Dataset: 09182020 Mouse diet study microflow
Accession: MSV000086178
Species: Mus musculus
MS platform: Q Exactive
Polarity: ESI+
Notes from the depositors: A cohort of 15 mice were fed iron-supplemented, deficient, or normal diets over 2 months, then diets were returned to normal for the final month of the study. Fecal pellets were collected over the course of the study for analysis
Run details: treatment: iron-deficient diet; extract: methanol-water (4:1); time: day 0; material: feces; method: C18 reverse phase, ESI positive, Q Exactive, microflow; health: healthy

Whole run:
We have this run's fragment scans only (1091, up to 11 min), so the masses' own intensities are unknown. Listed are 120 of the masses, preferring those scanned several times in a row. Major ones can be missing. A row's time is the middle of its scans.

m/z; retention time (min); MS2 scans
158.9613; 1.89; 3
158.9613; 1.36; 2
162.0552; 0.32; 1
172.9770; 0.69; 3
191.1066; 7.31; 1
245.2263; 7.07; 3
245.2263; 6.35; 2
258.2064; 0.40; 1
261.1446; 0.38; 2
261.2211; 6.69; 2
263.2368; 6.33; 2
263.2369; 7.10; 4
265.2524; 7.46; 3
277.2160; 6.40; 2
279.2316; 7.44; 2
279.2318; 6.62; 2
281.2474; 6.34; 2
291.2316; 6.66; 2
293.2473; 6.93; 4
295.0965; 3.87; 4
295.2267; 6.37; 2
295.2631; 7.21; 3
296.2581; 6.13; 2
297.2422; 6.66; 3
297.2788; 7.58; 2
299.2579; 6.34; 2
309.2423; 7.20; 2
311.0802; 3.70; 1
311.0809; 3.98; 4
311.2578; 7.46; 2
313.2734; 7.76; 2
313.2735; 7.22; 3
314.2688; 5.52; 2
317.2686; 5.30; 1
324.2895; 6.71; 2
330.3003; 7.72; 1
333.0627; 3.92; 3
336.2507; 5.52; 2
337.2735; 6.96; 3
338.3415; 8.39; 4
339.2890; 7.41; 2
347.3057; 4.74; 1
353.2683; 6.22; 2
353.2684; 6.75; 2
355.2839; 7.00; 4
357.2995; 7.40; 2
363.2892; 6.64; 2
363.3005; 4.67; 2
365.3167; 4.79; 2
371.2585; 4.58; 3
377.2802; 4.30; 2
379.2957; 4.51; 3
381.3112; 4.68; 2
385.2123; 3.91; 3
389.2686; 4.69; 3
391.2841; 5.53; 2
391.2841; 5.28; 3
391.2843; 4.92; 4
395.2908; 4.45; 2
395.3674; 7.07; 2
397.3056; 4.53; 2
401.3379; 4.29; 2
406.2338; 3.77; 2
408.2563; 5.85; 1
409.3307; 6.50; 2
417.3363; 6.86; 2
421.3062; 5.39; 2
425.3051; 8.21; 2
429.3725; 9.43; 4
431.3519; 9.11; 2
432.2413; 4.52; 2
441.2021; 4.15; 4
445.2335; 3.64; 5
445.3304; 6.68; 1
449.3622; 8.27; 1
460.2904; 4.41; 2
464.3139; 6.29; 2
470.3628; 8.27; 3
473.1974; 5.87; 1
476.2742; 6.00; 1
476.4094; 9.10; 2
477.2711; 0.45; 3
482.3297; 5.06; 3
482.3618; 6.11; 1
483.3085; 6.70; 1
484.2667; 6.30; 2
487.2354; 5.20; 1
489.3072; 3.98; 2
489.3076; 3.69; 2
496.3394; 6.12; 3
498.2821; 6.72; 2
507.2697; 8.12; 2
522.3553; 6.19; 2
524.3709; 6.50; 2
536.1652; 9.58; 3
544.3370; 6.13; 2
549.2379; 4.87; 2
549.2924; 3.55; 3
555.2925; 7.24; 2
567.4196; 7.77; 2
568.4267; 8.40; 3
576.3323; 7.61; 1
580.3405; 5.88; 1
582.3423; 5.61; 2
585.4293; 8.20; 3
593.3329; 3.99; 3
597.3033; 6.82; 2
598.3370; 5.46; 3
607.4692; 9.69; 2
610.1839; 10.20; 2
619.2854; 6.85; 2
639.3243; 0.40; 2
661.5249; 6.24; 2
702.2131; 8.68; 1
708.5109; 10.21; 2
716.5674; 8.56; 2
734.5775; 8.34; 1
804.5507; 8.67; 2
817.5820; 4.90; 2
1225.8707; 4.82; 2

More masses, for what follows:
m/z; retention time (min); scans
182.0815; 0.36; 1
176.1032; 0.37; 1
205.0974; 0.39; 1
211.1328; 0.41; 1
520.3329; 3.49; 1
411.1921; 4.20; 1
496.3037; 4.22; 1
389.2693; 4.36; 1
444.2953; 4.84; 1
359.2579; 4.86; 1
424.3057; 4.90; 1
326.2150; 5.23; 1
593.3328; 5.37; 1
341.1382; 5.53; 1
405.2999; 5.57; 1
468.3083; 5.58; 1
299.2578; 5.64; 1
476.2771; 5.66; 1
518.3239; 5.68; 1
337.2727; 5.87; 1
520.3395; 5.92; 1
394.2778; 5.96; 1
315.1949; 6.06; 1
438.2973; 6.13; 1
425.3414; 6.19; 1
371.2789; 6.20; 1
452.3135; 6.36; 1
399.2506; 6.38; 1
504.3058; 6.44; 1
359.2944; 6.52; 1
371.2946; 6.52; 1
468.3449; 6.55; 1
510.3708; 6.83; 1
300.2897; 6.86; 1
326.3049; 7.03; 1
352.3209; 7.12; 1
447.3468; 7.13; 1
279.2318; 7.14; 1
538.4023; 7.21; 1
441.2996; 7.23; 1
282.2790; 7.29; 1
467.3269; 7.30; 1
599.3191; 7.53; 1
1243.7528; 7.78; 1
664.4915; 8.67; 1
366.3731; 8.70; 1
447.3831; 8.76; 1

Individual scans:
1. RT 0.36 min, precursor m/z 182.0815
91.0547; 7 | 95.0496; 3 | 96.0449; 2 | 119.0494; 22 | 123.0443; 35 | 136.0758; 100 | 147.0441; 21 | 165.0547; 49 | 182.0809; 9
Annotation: [M+H]+, C9H11NO3, NC(Cc1ccc(O)cc1)C(=O)O, Tyrosine [level 2]. (Organic acids and derivatives / Carboxylic acids and derivatives)

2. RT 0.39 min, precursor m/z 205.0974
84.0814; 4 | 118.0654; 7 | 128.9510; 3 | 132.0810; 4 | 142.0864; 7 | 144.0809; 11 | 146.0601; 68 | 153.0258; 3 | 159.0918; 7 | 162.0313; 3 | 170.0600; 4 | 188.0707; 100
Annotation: Fragments: 188.0707 C11H10NO2+, 146.0601 C9H8NO+, 144.0809 C10H10N+. Tryptophan, C11H12N2O2, [M+H]+, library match (level 2). SMILES NC(Cc1c[nH]c2ccccc12)C(=O)O Alternative with the same formula: O=C(O)CNCc1c[nH]c2ccccc12. (Organoheterocyclic compounds > Indoles and derivatives)

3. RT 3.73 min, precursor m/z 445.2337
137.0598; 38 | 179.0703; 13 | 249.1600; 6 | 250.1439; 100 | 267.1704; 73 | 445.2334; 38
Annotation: Fragments: 267.1704 C14H23N2O3+, 250.1439 C14H20NO3+, 249.1600 C14H21N2O2+, 179.0703 C10H11O3+, 137.0598 C8H9O2+. Tentatively JBIR-94, COc1cc(CCC(=O)NCCCCNC(=O)CCc2ccc(O)c(OC)c2)ccc1O (C24H32N2O6, [M+H]+). Likely class: Phenols.
Structure candidates for C24H32N2O6 [M+H]+, most likely first:
  JBIR-94, COc1cc(CCC(=O)NCCCCNC(=O)CCc2ccc(O)c(OC)c2)ccc1O: 0.68
  other: 0.32

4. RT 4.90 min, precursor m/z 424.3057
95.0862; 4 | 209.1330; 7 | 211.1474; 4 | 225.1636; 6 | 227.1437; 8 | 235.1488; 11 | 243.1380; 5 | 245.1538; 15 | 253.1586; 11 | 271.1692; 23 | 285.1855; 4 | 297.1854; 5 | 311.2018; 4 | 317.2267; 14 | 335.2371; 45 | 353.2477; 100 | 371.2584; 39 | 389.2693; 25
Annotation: Fragment formulas: 389.2693 C24H37O4+, 371.2584 C24H35O3+, 353.2477 C24H33O2+, 335.2371 C24H31O+. Tentatively 7-Ketodeoxycholic acid, CC(CCC(=O)O)C1CCC2C3C(=O)CC4CC(O)CCC4(C)C3CC(O)C12C (C24H38O5, [M+NH4]+). Likely class: Steroids and steroid derivatives.
Structure candidates for C24H38O5 [M+NH4]+, most likely first:
  7-Ketodeoxycholic acid, CC(CCC(=O)O)C1CCC2C3C(=O)CC4CC(O)CCC4(C)C3CC(O)C12C: 0.65
  other: 0.35

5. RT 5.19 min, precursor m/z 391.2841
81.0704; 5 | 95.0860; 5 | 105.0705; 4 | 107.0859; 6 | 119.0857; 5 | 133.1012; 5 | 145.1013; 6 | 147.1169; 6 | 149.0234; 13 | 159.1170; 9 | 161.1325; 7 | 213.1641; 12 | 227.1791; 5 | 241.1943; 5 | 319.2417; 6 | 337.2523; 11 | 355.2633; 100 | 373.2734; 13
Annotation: Assigned product ions: 355.2633 C24H35O2+, 213.1641 C16H21+, 161.1325 C12H17+, 159.1170 C12H15+, 149.0234 C8H5O3+, 145.1013 C11H13+. Neutral formula C24H40O5 ([M+H-H2O]+); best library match cholic acid, SMILES CC(CCC(=O)O)C1CCC2C3C(O)CC4CC(O)CCC4(C)C3CC(O)C12C. A positional isomer or stereoisomer could give the same spectrum. Belongs to Lipids and lipid-like molecules / Steroids and steroid derivatives.

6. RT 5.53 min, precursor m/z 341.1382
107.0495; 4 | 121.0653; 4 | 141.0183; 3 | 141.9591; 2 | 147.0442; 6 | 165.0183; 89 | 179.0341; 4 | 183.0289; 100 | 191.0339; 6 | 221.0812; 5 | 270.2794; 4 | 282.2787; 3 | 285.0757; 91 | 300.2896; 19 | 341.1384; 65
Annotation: Losses: C4H8 (butene) to 285.0757. Formula C20H20O5, ion [M+H]+. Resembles 8-Prenylnaringenin (CC(C)=CCc1c(O)cc(O)c2c1OC(c1ccc(O)cc1)CC2=O) but not peak for peak; possibly an isomer. (Phenylpropanoids and polyketides > Flavonoids)

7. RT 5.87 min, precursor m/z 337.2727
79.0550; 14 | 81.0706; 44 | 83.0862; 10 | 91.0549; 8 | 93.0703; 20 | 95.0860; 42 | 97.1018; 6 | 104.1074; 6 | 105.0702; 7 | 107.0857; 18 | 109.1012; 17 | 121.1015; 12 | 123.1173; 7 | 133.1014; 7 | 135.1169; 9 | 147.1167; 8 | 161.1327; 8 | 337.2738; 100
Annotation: Fragments: 95.0860 C7H11+, 93.0703 C7H9+, 81.0706 C6H9+. Tentatively the lipid MG 18:2 (C21H38O4, [M+H-H2O]+).

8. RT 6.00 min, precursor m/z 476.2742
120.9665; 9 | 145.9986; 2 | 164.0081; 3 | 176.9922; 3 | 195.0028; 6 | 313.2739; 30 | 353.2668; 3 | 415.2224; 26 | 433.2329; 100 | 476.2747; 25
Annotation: Fragments: 433.2329 C19H39NaO7P+, 415.2224 C19H37NaO6P+, 313.2739 C19H37O3+, 195.0028 C3H9NaO6P+. LPE 16:0, C21H44NO7P, [M+Na]+ (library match). Compound class: lysophosphatidylethanolamine.

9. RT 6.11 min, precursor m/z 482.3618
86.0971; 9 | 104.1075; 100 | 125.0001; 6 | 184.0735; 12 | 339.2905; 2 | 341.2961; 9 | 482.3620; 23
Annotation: Assigned ions: 184.0735 C5H15NO4P+, 125.0001 C2H6O4P+, 104.1075 C5H14NO+, 86.0971 C5H12N+. Likely the lipid LPC O-16:0 (C24H52NO6P, [M+H]+).

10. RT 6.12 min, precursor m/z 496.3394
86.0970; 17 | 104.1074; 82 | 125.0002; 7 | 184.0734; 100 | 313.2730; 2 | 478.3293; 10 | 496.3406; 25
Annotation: Fragment formulas: 184.0734 C5H15NO4P+, 104.1074 C5H14NO+. lysophosphatidylcholine; LPC 16:0; C24H50NO7P; [M+H]+. The spectrum gives chain length, not branching or attachment site.

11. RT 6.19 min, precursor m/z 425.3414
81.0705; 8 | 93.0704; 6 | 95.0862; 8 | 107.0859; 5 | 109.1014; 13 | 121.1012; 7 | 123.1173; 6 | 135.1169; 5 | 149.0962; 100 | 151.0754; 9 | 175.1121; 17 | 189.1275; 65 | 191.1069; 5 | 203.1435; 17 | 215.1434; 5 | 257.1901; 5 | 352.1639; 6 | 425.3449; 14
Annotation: Peaks explained: 189.1275 C13H17O+, 149.0962 C10H13O+. [M+H]+ of C29H44O2; a weak lead is alpha-Tocotrienol, CC(C)=CCCC(C)=CCCC(C)=CCCC1(C)CCc2c(C)c(O)c(C)c(C)c2O1 or something close to it. Likely class: Prenol lipids.
Structure candidates for C29H44O2 [M+H]+, most likely first:
  alpha-Tocotrienol, CC(C)=CCCC(C)=CCCC(C)=CCCC1(C)CCc2c(C)c(O)c(C)c(C)c2O1: 0.42
  CC(=CCCC(C)=CCCC(C)=CCCC1(C)CCc2c(C)cc(C)c(C)c2O1)CO (in silico): 0.10
  other: 0.48

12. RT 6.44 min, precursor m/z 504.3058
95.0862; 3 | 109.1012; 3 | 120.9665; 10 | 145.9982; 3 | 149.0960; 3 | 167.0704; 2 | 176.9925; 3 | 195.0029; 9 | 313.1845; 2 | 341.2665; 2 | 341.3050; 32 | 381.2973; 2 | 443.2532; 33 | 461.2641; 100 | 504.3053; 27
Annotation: Fragment formulas: 461.2641 C21H43NaO7P+, 443.2532 C21H41NaO6P+, 341.3050 C21H41O3+, 195.0029 C3H9NaO6P+, 176.9925 C3H7NaO5P+, 145.9982 C2H6NNaO3P+. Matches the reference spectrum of LPE 18:0: C23H48NO7P, ion [M+Na]+. (lysophosphatidylethanolamine)

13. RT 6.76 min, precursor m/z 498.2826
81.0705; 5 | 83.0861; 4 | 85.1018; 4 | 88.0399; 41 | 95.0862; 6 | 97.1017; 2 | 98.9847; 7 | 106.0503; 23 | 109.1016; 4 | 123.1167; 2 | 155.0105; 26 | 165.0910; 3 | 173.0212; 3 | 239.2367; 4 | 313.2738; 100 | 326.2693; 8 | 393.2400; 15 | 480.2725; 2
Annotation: Assigned ions: 313.2738 C19H37O3+, 155.0105 C3H8O5P+, 88.0399 C3H6NO2+. Tentatively the lipid LPS 16:0 (C22H44NO9P, [M+H]+).

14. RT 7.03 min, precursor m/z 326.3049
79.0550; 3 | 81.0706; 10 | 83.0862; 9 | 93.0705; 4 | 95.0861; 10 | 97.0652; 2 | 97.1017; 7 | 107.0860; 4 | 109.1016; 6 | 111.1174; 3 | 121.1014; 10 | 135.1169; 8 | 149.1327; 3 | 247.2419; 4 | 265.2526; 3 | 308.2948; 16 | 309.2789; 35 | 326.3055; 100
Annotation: Assigned product ions: 309.2789 C20H37O2+, 308.2948 C20H38NO+, 95.0861 C7H11+. Tentatively the lipid NAE 18:1 (C20H39NO2, [M+H]+).

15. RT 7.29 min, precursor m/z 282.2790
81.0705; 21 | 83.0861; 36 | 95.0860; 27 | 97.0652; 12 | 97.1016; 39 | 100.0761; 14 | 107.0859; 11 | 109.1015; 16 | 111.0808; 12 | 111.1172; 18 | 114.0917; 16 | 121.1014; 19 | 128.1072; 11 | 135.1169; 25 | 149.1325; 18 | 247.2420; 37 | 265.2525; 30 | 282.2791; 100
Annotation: Fragments: 247.2420 C18H31+, 97.1016 C7H13+, 83.0861 C6H11+. Tentatively the lipid FA 18:1 amide (C18H35NO, [M+H]+).

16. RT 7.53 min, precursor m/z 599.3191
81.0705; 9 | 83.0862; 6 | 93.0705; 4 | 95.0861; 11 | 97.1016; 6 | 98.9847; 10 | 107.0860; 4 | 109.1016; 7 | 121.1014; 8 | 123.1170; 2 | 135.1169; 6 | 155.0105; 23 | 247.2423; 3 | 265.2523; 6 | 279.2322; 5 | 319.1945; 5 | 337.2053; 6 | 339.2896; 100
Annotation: Assigned product ions: 339.2896 C21H39O3+, 155.0105 C3H8O5P+, 109.1016 C8H13+, 98.9847 H4O4P+, 95.0861 C7H11+, 81.0705 C6H9+. Lipid LPI 18:1 (C27H51O12P, [M+H]+); chains and positions are not fixed.

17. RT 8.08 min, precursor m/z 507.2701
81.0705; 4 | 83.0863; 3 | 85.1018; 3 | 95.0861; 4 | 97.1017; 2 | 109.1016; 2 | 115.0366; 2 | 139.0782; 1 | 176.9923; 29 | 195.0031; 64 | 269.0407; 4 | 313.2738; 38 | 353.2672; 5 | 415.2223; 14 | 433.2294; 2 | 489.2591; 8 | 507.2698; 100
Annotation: Assigned ions: 313.2738 C19H37O3+, 195.0031 C3H9NaO6P+, 176.9923 C3H7NaO5P+. Lipid LPG 16:0 (C22H45O9P, [M+Na]+); chains and positions are not fixed.

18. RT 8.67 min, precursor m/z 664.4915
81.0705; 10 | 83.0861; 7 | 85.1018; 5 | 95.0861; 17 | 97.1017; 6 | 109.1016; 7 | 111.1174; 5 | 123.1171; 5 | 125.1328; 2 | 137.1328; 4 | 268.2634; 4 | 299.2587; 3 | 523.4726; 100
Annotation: Assigned product ions: 523.4726 C33H63O4+, 95.0861 C7H11+, 81.0705 C6H9+. phosphatidylethanolamine; PE 30:0; C35H70NO8P; [M+H]+.

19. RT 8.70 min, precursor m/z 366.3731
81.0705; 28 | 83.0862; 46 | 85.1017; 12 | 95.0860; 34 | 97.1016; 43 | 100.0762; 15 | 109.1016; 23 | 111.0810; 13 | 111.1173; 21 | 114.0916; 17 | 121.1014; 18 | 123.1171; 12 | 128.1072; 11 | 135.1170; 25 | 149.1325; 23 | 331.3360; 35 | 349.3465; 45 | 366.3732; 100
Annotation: Fragments: 349.3465 C24H45O+, 331.3360 C24H43+, 97.1016 C7H13+, 95.0860 C7H11+, 83.0862 C6H11+, 81.0705 C6H9+. Tentatively the lipid FA 24:1 amide (C24H47NO, [M+H]+).

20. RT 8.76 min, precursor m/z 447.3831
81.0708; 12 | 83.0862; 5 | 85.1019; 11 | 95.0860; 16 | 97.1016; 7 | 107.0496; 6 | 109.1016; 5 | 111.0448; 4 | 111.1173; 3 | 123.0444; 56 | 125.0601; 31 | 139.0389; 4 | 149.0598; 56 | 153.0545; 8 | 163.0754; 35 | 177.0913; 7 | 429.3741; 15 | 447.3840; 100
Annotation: Fragment formulas: 149.0598 C9H9O2+, 123.0444 C7H7O2+. [M+H]+ of C29H50O3; a weak lead is 5-(2'-Oxotricosyl)Resorcinol, CCCCCCCCCCCCCCCCCCCCCC(=O)Cc1cc(O)cc(O)c1 or something close to it.

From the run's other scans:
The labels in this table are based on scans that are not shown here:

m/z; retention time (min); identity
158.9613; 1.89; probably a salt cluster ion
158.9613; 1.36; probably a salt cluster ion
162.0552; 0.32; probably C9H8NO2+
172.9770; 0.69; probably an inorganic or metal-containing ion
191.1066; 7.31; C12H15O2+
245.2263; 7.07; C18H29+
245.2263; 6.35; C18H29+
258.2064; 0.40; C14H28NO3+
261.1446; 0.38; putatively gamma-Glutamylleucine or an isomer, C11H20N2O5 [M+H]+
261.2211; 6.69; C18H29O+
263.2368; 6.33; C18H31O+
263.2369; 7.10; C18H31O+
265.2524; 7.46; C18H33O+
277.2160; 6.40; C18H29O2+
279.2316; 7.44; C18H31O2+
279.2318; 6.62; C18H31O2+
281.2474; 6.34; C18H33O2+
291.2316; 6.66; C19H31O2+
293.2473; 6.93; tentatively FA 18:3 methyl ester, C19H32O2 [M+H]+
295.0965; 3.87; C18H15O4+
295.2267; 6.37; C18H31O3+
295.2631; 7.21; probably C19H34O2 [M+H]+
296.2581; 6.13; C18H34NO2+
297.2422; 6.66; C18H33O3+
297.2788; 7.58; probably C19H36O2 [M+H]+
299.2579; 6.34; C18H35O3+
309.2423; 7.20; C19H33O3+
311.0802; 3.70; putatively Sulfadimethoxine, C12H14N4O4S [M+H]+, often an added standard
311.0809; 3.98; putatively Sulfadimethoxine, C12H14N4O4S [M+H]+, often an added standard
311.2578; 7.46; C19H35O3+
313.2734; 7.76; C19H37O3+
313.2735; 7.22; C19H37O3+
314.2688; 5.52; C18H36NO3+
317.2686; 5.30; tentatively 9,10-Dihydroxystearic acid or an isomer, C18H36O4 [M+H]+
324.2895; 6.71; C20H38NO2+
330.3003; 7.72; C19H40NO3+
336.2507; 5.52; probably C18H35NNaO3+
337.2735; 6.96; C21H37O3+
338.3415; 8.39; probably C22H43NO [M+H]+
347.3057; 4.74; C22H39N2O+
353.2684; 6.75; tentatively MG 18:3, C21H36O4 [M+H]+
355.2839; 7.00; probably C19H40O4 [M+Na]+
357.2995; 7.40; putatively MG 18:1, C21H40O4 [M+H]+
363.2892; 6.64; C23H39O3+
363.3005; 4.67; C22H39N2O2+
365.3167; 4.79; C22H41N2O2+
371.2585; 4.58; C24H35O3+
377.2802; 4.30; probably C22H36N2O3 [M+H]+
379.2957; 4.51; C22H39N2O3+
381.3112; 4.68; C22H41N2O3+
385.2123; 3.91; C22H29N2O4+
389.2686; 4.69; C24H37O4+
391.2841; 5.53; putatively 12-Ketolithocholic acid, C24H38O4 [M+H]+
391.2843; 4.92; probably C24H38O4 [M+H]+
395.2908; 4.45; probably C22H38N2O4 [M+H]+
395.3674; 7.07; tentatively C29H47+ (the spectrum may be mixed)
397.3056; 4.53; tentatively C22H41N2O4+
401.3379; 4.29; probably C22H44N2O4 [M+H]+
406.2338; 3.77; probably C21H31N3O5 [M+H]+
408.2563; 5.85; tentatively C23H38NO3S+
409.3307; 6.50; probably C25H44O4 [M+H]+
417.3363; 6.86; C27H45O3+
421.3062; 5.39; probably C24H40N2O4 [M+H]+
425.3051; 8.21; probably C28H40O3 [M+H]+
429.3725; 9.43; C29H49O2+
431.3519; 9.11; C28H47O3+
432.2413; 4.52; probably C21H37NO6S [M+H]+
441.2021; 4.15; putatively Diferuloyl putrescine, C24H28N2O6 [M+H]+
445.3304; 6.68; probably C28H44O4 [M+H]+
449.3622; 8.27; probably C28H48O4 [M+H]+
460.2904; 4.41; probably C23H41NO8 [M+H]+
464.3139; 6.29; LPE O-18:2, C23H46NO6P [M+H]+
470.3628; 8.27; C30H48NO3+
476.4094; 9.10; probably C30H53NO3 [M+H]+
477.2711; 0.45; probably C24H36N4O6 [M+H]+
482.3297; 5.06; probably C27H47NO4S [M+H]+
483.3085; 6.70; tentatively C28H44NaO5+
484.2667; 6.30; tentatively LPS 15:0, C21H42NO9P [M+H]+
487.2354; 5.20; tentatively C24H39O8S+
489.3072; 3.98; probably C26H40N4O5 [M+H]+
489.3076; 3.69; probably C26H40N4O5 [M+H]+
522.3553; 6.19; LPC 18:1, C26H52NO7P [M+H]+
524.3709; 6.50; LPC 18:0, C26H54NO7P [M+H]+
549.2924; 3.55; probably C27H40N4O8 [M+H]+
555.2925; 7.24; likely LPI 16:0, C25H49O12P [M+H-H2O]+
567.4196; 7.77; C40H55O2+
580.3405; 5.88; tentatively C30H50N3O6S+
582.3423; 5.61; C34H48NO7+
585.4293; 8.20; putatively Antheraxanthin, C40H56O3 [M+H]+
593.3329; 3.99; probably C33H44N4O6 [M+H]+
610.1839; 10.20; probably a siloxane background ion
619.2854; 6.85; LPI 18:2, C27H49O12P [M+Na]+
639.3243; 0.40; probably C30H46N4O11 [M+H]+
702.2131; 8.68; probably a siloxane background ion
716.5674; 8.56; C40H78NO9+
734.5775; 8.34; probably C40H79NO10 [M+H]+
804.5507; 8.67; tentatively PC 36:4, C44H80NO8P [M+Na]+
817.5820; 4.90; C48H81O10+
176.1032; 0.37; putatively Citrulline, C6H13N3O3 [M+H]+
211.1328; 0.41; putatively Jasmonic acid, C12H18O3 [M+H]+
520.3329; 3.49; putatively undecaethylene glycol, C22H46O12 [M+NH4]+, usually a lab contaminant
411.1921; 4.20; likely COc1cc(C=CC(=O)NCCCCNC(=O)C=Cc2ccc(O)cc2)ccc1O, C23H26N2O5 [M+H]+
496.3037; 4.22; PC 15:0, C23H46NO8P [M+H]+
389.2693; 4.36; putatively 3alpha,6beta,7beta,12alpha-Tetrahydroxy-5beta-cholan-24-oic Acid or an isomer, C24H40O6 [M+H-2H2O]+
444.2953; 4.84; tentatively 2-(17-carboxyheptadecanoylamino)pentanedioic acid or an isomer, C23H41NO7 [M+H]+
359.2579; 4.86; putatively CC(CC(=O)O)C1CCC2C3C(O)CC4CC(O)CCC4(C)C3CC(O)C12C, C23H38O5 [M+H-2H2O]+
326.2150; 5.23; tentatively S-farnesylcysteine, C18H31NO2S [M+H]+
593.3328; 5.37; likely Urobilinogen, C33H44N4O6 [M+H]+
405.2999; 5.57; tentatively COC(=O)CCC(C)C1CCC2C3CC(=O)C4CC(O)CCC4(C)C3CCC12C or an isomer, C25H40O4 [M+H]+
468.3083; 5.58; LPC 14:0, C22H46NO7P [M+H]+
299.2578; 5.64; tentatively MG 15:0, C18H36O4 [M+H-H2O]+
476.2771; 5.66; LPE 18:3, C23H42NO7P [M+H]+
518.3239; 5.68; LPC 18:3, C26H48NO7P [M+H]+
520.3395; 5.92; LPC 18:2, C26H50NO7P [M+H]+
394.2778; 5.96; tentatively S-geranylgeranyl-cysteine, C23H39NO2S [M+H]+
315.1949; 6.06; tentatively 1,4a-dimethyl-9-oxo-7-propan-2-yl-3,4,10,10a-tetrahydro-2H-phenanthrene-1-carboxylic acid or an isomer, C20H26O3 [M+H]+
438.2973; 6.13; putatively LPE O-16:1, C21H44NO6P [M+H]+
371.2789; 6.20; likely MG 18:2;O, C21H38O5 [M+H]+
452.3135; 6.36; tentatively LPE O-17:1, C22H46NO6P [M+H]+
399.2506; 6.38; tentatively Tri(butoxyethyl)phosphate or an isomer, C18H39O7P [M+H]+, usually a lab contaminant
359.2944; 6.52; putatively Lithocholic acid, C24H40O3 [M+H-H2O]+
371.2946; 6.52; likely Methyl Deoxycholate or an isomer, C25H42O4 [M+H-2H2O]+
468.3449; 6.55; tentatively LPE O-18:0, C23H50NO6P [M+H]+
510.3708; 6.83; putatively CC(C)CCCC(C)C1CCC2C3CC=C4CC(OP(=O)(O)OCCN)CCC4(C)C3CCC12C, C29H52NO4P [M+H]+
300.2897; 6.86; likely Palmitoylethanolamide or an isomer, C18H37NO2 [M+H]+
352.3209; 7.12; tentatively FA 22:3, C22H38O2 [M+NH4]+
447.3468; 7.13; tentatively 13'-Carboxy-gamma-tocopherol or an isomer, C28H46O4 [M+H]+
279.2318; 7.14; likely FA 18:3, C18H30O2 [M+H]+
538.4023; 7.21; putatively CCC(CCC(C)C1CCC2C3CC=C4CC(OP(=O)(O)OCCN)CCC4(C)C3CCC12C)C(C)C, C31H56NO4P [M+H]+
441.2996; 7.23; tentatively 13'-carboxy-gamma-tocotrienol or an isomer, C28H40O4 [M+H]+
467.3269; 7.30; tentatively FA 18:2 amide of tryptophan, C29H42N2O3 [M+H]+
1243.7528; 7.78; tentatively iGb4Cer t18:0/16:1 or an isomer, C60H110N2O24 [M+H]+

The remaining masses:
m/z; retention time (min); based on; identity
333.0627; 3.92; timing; probably [M+Na]+ of the molecule that gives 311.0809 (putatively Sulfadimethoxine), often an added standard
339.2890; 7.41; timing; probably [M+H-H2O]+ of the molecule that gives 357.2995 (putatively MG 18:1)
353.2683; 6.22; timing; probably [M+H-H2O]+ of the molecule that gives 371.2789 (likely MG 18:2;O)
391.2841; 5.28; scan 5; putatively cholic acid, C24H40O5 [M+H-H2O]+
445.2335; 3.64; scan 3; tentatively JBIR-94, C24H32N2O6 [M+H]+
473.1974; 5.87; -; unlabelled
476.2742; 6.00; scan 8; putatively LPE 16:0, C21H44NO7P [M+Na]+
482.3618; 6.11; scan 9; likely LPC O-16:0, C24H52NO6P [M+H]+
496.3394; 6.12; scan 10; LPC 16:0, C24H50NO7P [M+H]+
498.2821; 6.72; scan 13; tentatively LPS 16:0, C22H44NO9P [M+H]+
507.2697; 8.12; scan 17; LPG 16:0, C22H45O9P [M+Na]+
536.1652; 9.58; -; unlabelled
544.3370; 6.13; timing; probably [M+Na]+ of the molecule that gives 522.3553 (LPC 18:1)
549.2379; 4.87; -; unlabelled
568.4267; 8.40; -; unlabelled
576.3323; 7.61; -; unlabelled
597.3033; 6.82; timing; probably [M+H]+ of the molecule that gives 619.2854 (LPI 18:2)
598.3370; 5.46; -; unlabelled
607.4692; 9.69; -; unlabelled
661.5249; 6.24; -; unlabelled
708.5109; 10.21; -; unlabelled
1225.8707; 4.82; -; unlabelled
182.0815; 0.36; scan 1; putatively Tyrosine, C9H11NO3 [M+H]+
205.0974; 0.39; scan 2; putatively Tryptophan or an isomer, C11H12N2O2 [M+H]+
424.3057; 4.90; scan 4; tentatively 7-Ketodeoxycholic acid, C24H38O5 [M+NH4]+
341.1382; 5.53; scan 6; tentatively 8-Prenylnaringenin or an isomer, C20H20O5 [M+H]+
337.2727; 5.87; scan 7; tentatively MG 18:2, C21H38O4 [M+H-H2O]+
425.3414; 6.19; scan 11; tentatively alpha-Tocotrienol or an isomer, C29H44O2 [M+H]+
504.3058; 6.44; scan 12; putatively LPE 18:0, C23H48NO7P [M+Na]+
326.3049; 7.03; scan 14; tentatively NAE 18:1, C20H39NO2 [M+H]+
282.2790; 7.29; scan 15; tentatively FA 18:1 amide, C18H35NO [M+H]+, usually a lab contaminant
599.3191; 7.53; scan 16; LPI 18:1, C27H51O12P [M+H]+
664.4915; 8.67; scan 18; PE 30:0, C35H70NO8P [M+H]+
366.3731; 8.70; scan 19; tentatively FA 24:1 amide, C24H47NO [M+H]+, usually a lab contaminant
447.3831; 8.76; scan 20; tentatively 5-(2'-Oxotricosyl)Resorcinol or an isomer, C29H50O3 [M+H]+

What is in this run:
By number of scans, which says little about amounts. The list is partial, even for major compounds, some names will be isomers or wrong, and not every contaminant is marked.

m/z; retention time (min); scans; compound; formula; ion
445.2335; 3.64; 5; tentatively JBIR-94; C24H32N2O6; [M+H]+
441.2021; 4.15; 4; putatively Diferuloyl putrescine; C24H28N2O6; [M+H]+
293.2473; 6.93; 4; tentatively FA 18:3 methyl ester; C19H32O2; [M+H]+
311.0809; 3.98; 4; putatively Sulfadimethoxine, often an added standard; C12H14N4O4S; [M+H]+
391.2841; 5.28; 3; putatively cholic acid; C24H40O5; [M+H-H2O]+
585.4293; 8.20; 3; putatively Antheraxanthin; C40H56O3; [M+H]+
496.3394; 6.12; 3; LPC 16:0; C24H50NO7P; [M+H]+
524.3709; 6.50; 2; LPC 18:0; C26H54NO7P; [M+H]+
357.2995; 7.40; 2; putatively MG 18:1; C21H40O4; [M+H]+
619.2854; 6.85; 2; LPI 18:2; C27H49O12P; [M+Na]+
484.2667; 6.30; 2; tentatively LPS 15:0; C21H42NO9P; [M+H]+
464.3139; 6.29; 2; LPE O-18:2; C23H46NO6P; [M+H]+
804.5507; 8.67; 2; tentatively PC 36:4; C44H80NO8P; [M+Na]+
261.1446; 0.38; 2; putatively gamma-Glutamylleucine or an isomer; C11H20N2O5; [M+H]+
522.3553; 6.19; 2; LPC 18:1; C26H52NO7P; [M+H]+
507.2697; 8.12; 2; LPG 16:0; C22H45O9P; [M+Na]+
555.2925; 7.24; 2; likely LPI 16:0; C25H49O12P; [M+H-H2O]+
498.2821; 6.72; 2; tentatively LPS 16:0; C22H44NO9P; [M+H]+
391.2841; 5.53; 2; putatively 12-Ketolithocholic acid; C24H38O4; [M+H]+
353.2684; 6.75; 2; tentatively MG 18:3; C21H36O4; [M+H]+
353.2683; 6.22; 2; likely MG 18:2;O; C21H38O5; probably [M+H-H2O]+
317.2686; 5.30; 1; tentatively 9,10-Dihydroxystearic acid or an isomer; C18H36O4; [M+H]+
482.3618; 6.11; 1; likely LPC O-16:0; C24H52NO6P; [M+H]+
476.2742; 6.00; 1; putatively LPE 16:0; C21H44NO7P; [M+Na]+
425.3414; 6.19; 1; tentatively alpha-Tocotrienol or an isomer; C29H44O2; [M+H]+
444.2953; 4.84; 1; tentatively 2-(17-carboxyheptadecanoylamino)pentanedioic acid or an isomer; C23H41NO7; [M+H]+
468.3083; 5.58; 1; LPC 14:0; C22H46NO7P; [M+H]+
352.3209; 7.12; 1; tentatively FA 22:3; C22H38O2; [M+NH4]+
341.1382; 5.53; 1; tentatively 8-Prenylnaringenin or an isomer; C20H20O5; [M+H]+
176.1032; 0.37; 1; putatively Citrulline; C6H13N3O3; [M+H]+
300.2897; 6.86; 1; likely Palmitoylethanolamide or an isomer; C18H37NO2; [M+H]+
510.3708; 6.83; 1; putatively CC(C)CCCC(C)C1CCC2C3CC=C4CC(OP(=O)(O)OCCN)CCC4(C)C3CCC12C; C29H52NO4P; [M+H]+
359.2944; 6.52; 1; putatively Lithocholic acid; C24H40O3; [M+H-H2O]+
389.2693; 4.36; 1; putatively 3alpha,6beta,7beta,12alpha-Tetrahydroxy-5beta-cholan-24-oic Acid or an isomer; C24H40O6; [M+H-2H2O]+
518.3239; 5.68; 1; LPC 18:3; C26H48NO7P; [M+H]+
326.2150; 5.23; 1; tentatively S-farnesylcysteine; C18H31NO2S; [M+H]+
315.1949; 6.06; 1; tentatively 1,4a-dimethyl-9-oxo-7-propan-2-yl-3,4,10,10a-tetrahydro-2H-phenanthrene-1-carboxylic acid or an isomer; C20H26O3; [M+H]+
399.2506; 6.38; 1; tentatively Tri(butoxyethyl)phosphate or an isomer, usually a lab contaminant; C18H39O7P; [M+H]+
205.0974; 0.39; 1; putatively Tryptophan or an isomer; C11H12N2O2; [M+H]+
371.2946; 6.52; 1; likely Methyl Deoxycholate or an isomer; C25H42O4; [M+H-2H2O]+
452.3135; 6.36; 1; tentatively LPE O-17:1; C22H46NO6P; [M+H]+
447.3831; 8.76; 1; tentatively 5-(2'-Oxotricosyl)Resorcinol or an isomer; C29H50O3; [M+H]+
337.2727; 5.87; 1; tentatively MG 18:2; C21H38O4; [M+H-H2O]+
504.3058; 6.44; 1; putatively LPE 18:0; C23H48NO7P; [M+Na]+
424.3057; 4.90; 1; tentatively 7-Ketodeoxycholic acid; C24H38O5; [M+NH4]+
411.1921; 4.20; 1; likely COc1cc(C=CC(=O)NCCCCNC(=O)C=Cc2ccc(O)cc2)ccc1O; C23H26N2O5; [M+H]+
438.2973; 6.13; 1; putatively LPE O-16:1; C21H44NO6P; [M+H]+
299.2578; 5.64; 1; tentatively MG 15:0; C18H36O4; [M+H-H2O]+
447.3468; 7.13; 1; tentatively 13'-Carboxy-gamma-tocopherol or an isomer; C28H46O4; [M+H]+
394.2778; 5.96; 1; tentatively S-geranylgeranyl-cysteine; C23H39NO2S; [M+H]+
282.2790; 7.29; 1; tentatively FA 18:1 amide, usually a lab contaminant; C18H35NO; [M+H]+
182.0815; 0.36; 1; putatively Tyrosine; C9H11NO3; [M+H]+
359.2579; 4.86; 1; putatively CC(CC(=O)O)C1CCC2C3C(O)CC4CC(O)CCC4(C)C3CC(O)C12C; C23H38O5; [M+H-2H2O]+
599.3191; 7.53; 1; LPI 18:1; C27H51O12P; [M+H]+
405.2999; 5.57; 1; tentatively COC(=O)CCC(C)C1CCC2C3CC(=O)C4CC(O)CCC4(C)C3CCC12C or an isomer; C25H40O4; [M+H]+
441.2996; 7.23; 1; tentatively 13'-carboxy-gamma-tocotrienol or an isomer; C28H40O4; [M+H]+
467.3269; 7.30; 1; tentatively FA 18:2 amide of tryptophan; C29H42N2O3; [M+H]+
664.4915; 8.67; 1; PE 30:0; C35H70NO8P; [M+H]+
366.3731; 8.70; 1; tentatively FA 24:1 amide, usually a lab contaminant; C24H47NO; [M+H]+
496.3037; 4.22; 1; PC 15:0; C23H46NO8P; [M+H]+
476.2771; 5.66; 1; LPE 18:3; C23H42NO7P; [M+H]+
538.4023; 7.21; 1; putatively CCC(CCC(C)C1CCC2C3CC=C4CC(OP(=O)(O)OCCN)CCC4(C)C3CCC12C)C(C)C; C31H56NO4P; [M+H]+
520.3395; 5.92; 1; LPC 18:2; C26H50NO7P; [M+H]+
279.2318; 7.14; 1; likely FA 18:3; C18H30O2; [M+H]+
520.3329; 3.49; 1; putatively undecaethylene glycol, usually a lab contaminant; C22H46O12; [M+NH4]+
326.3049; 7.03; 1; tentatively NAE 18:1; C20H39NO2; [M+H]+
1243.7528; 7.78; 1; tentatively iGb4Cer t18:0/16:1 or an isomer; C60H110N2O24; [M+H]+
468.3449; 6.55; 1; tentatively LPE O-18:0; C23H50NO6P; [M+H]+
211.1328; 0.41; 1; putatively Jasmonic acid; C12H18O3; [M+H]+
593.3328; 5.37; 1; likely Urobilinogen; C33H44N4O6; [M+H]+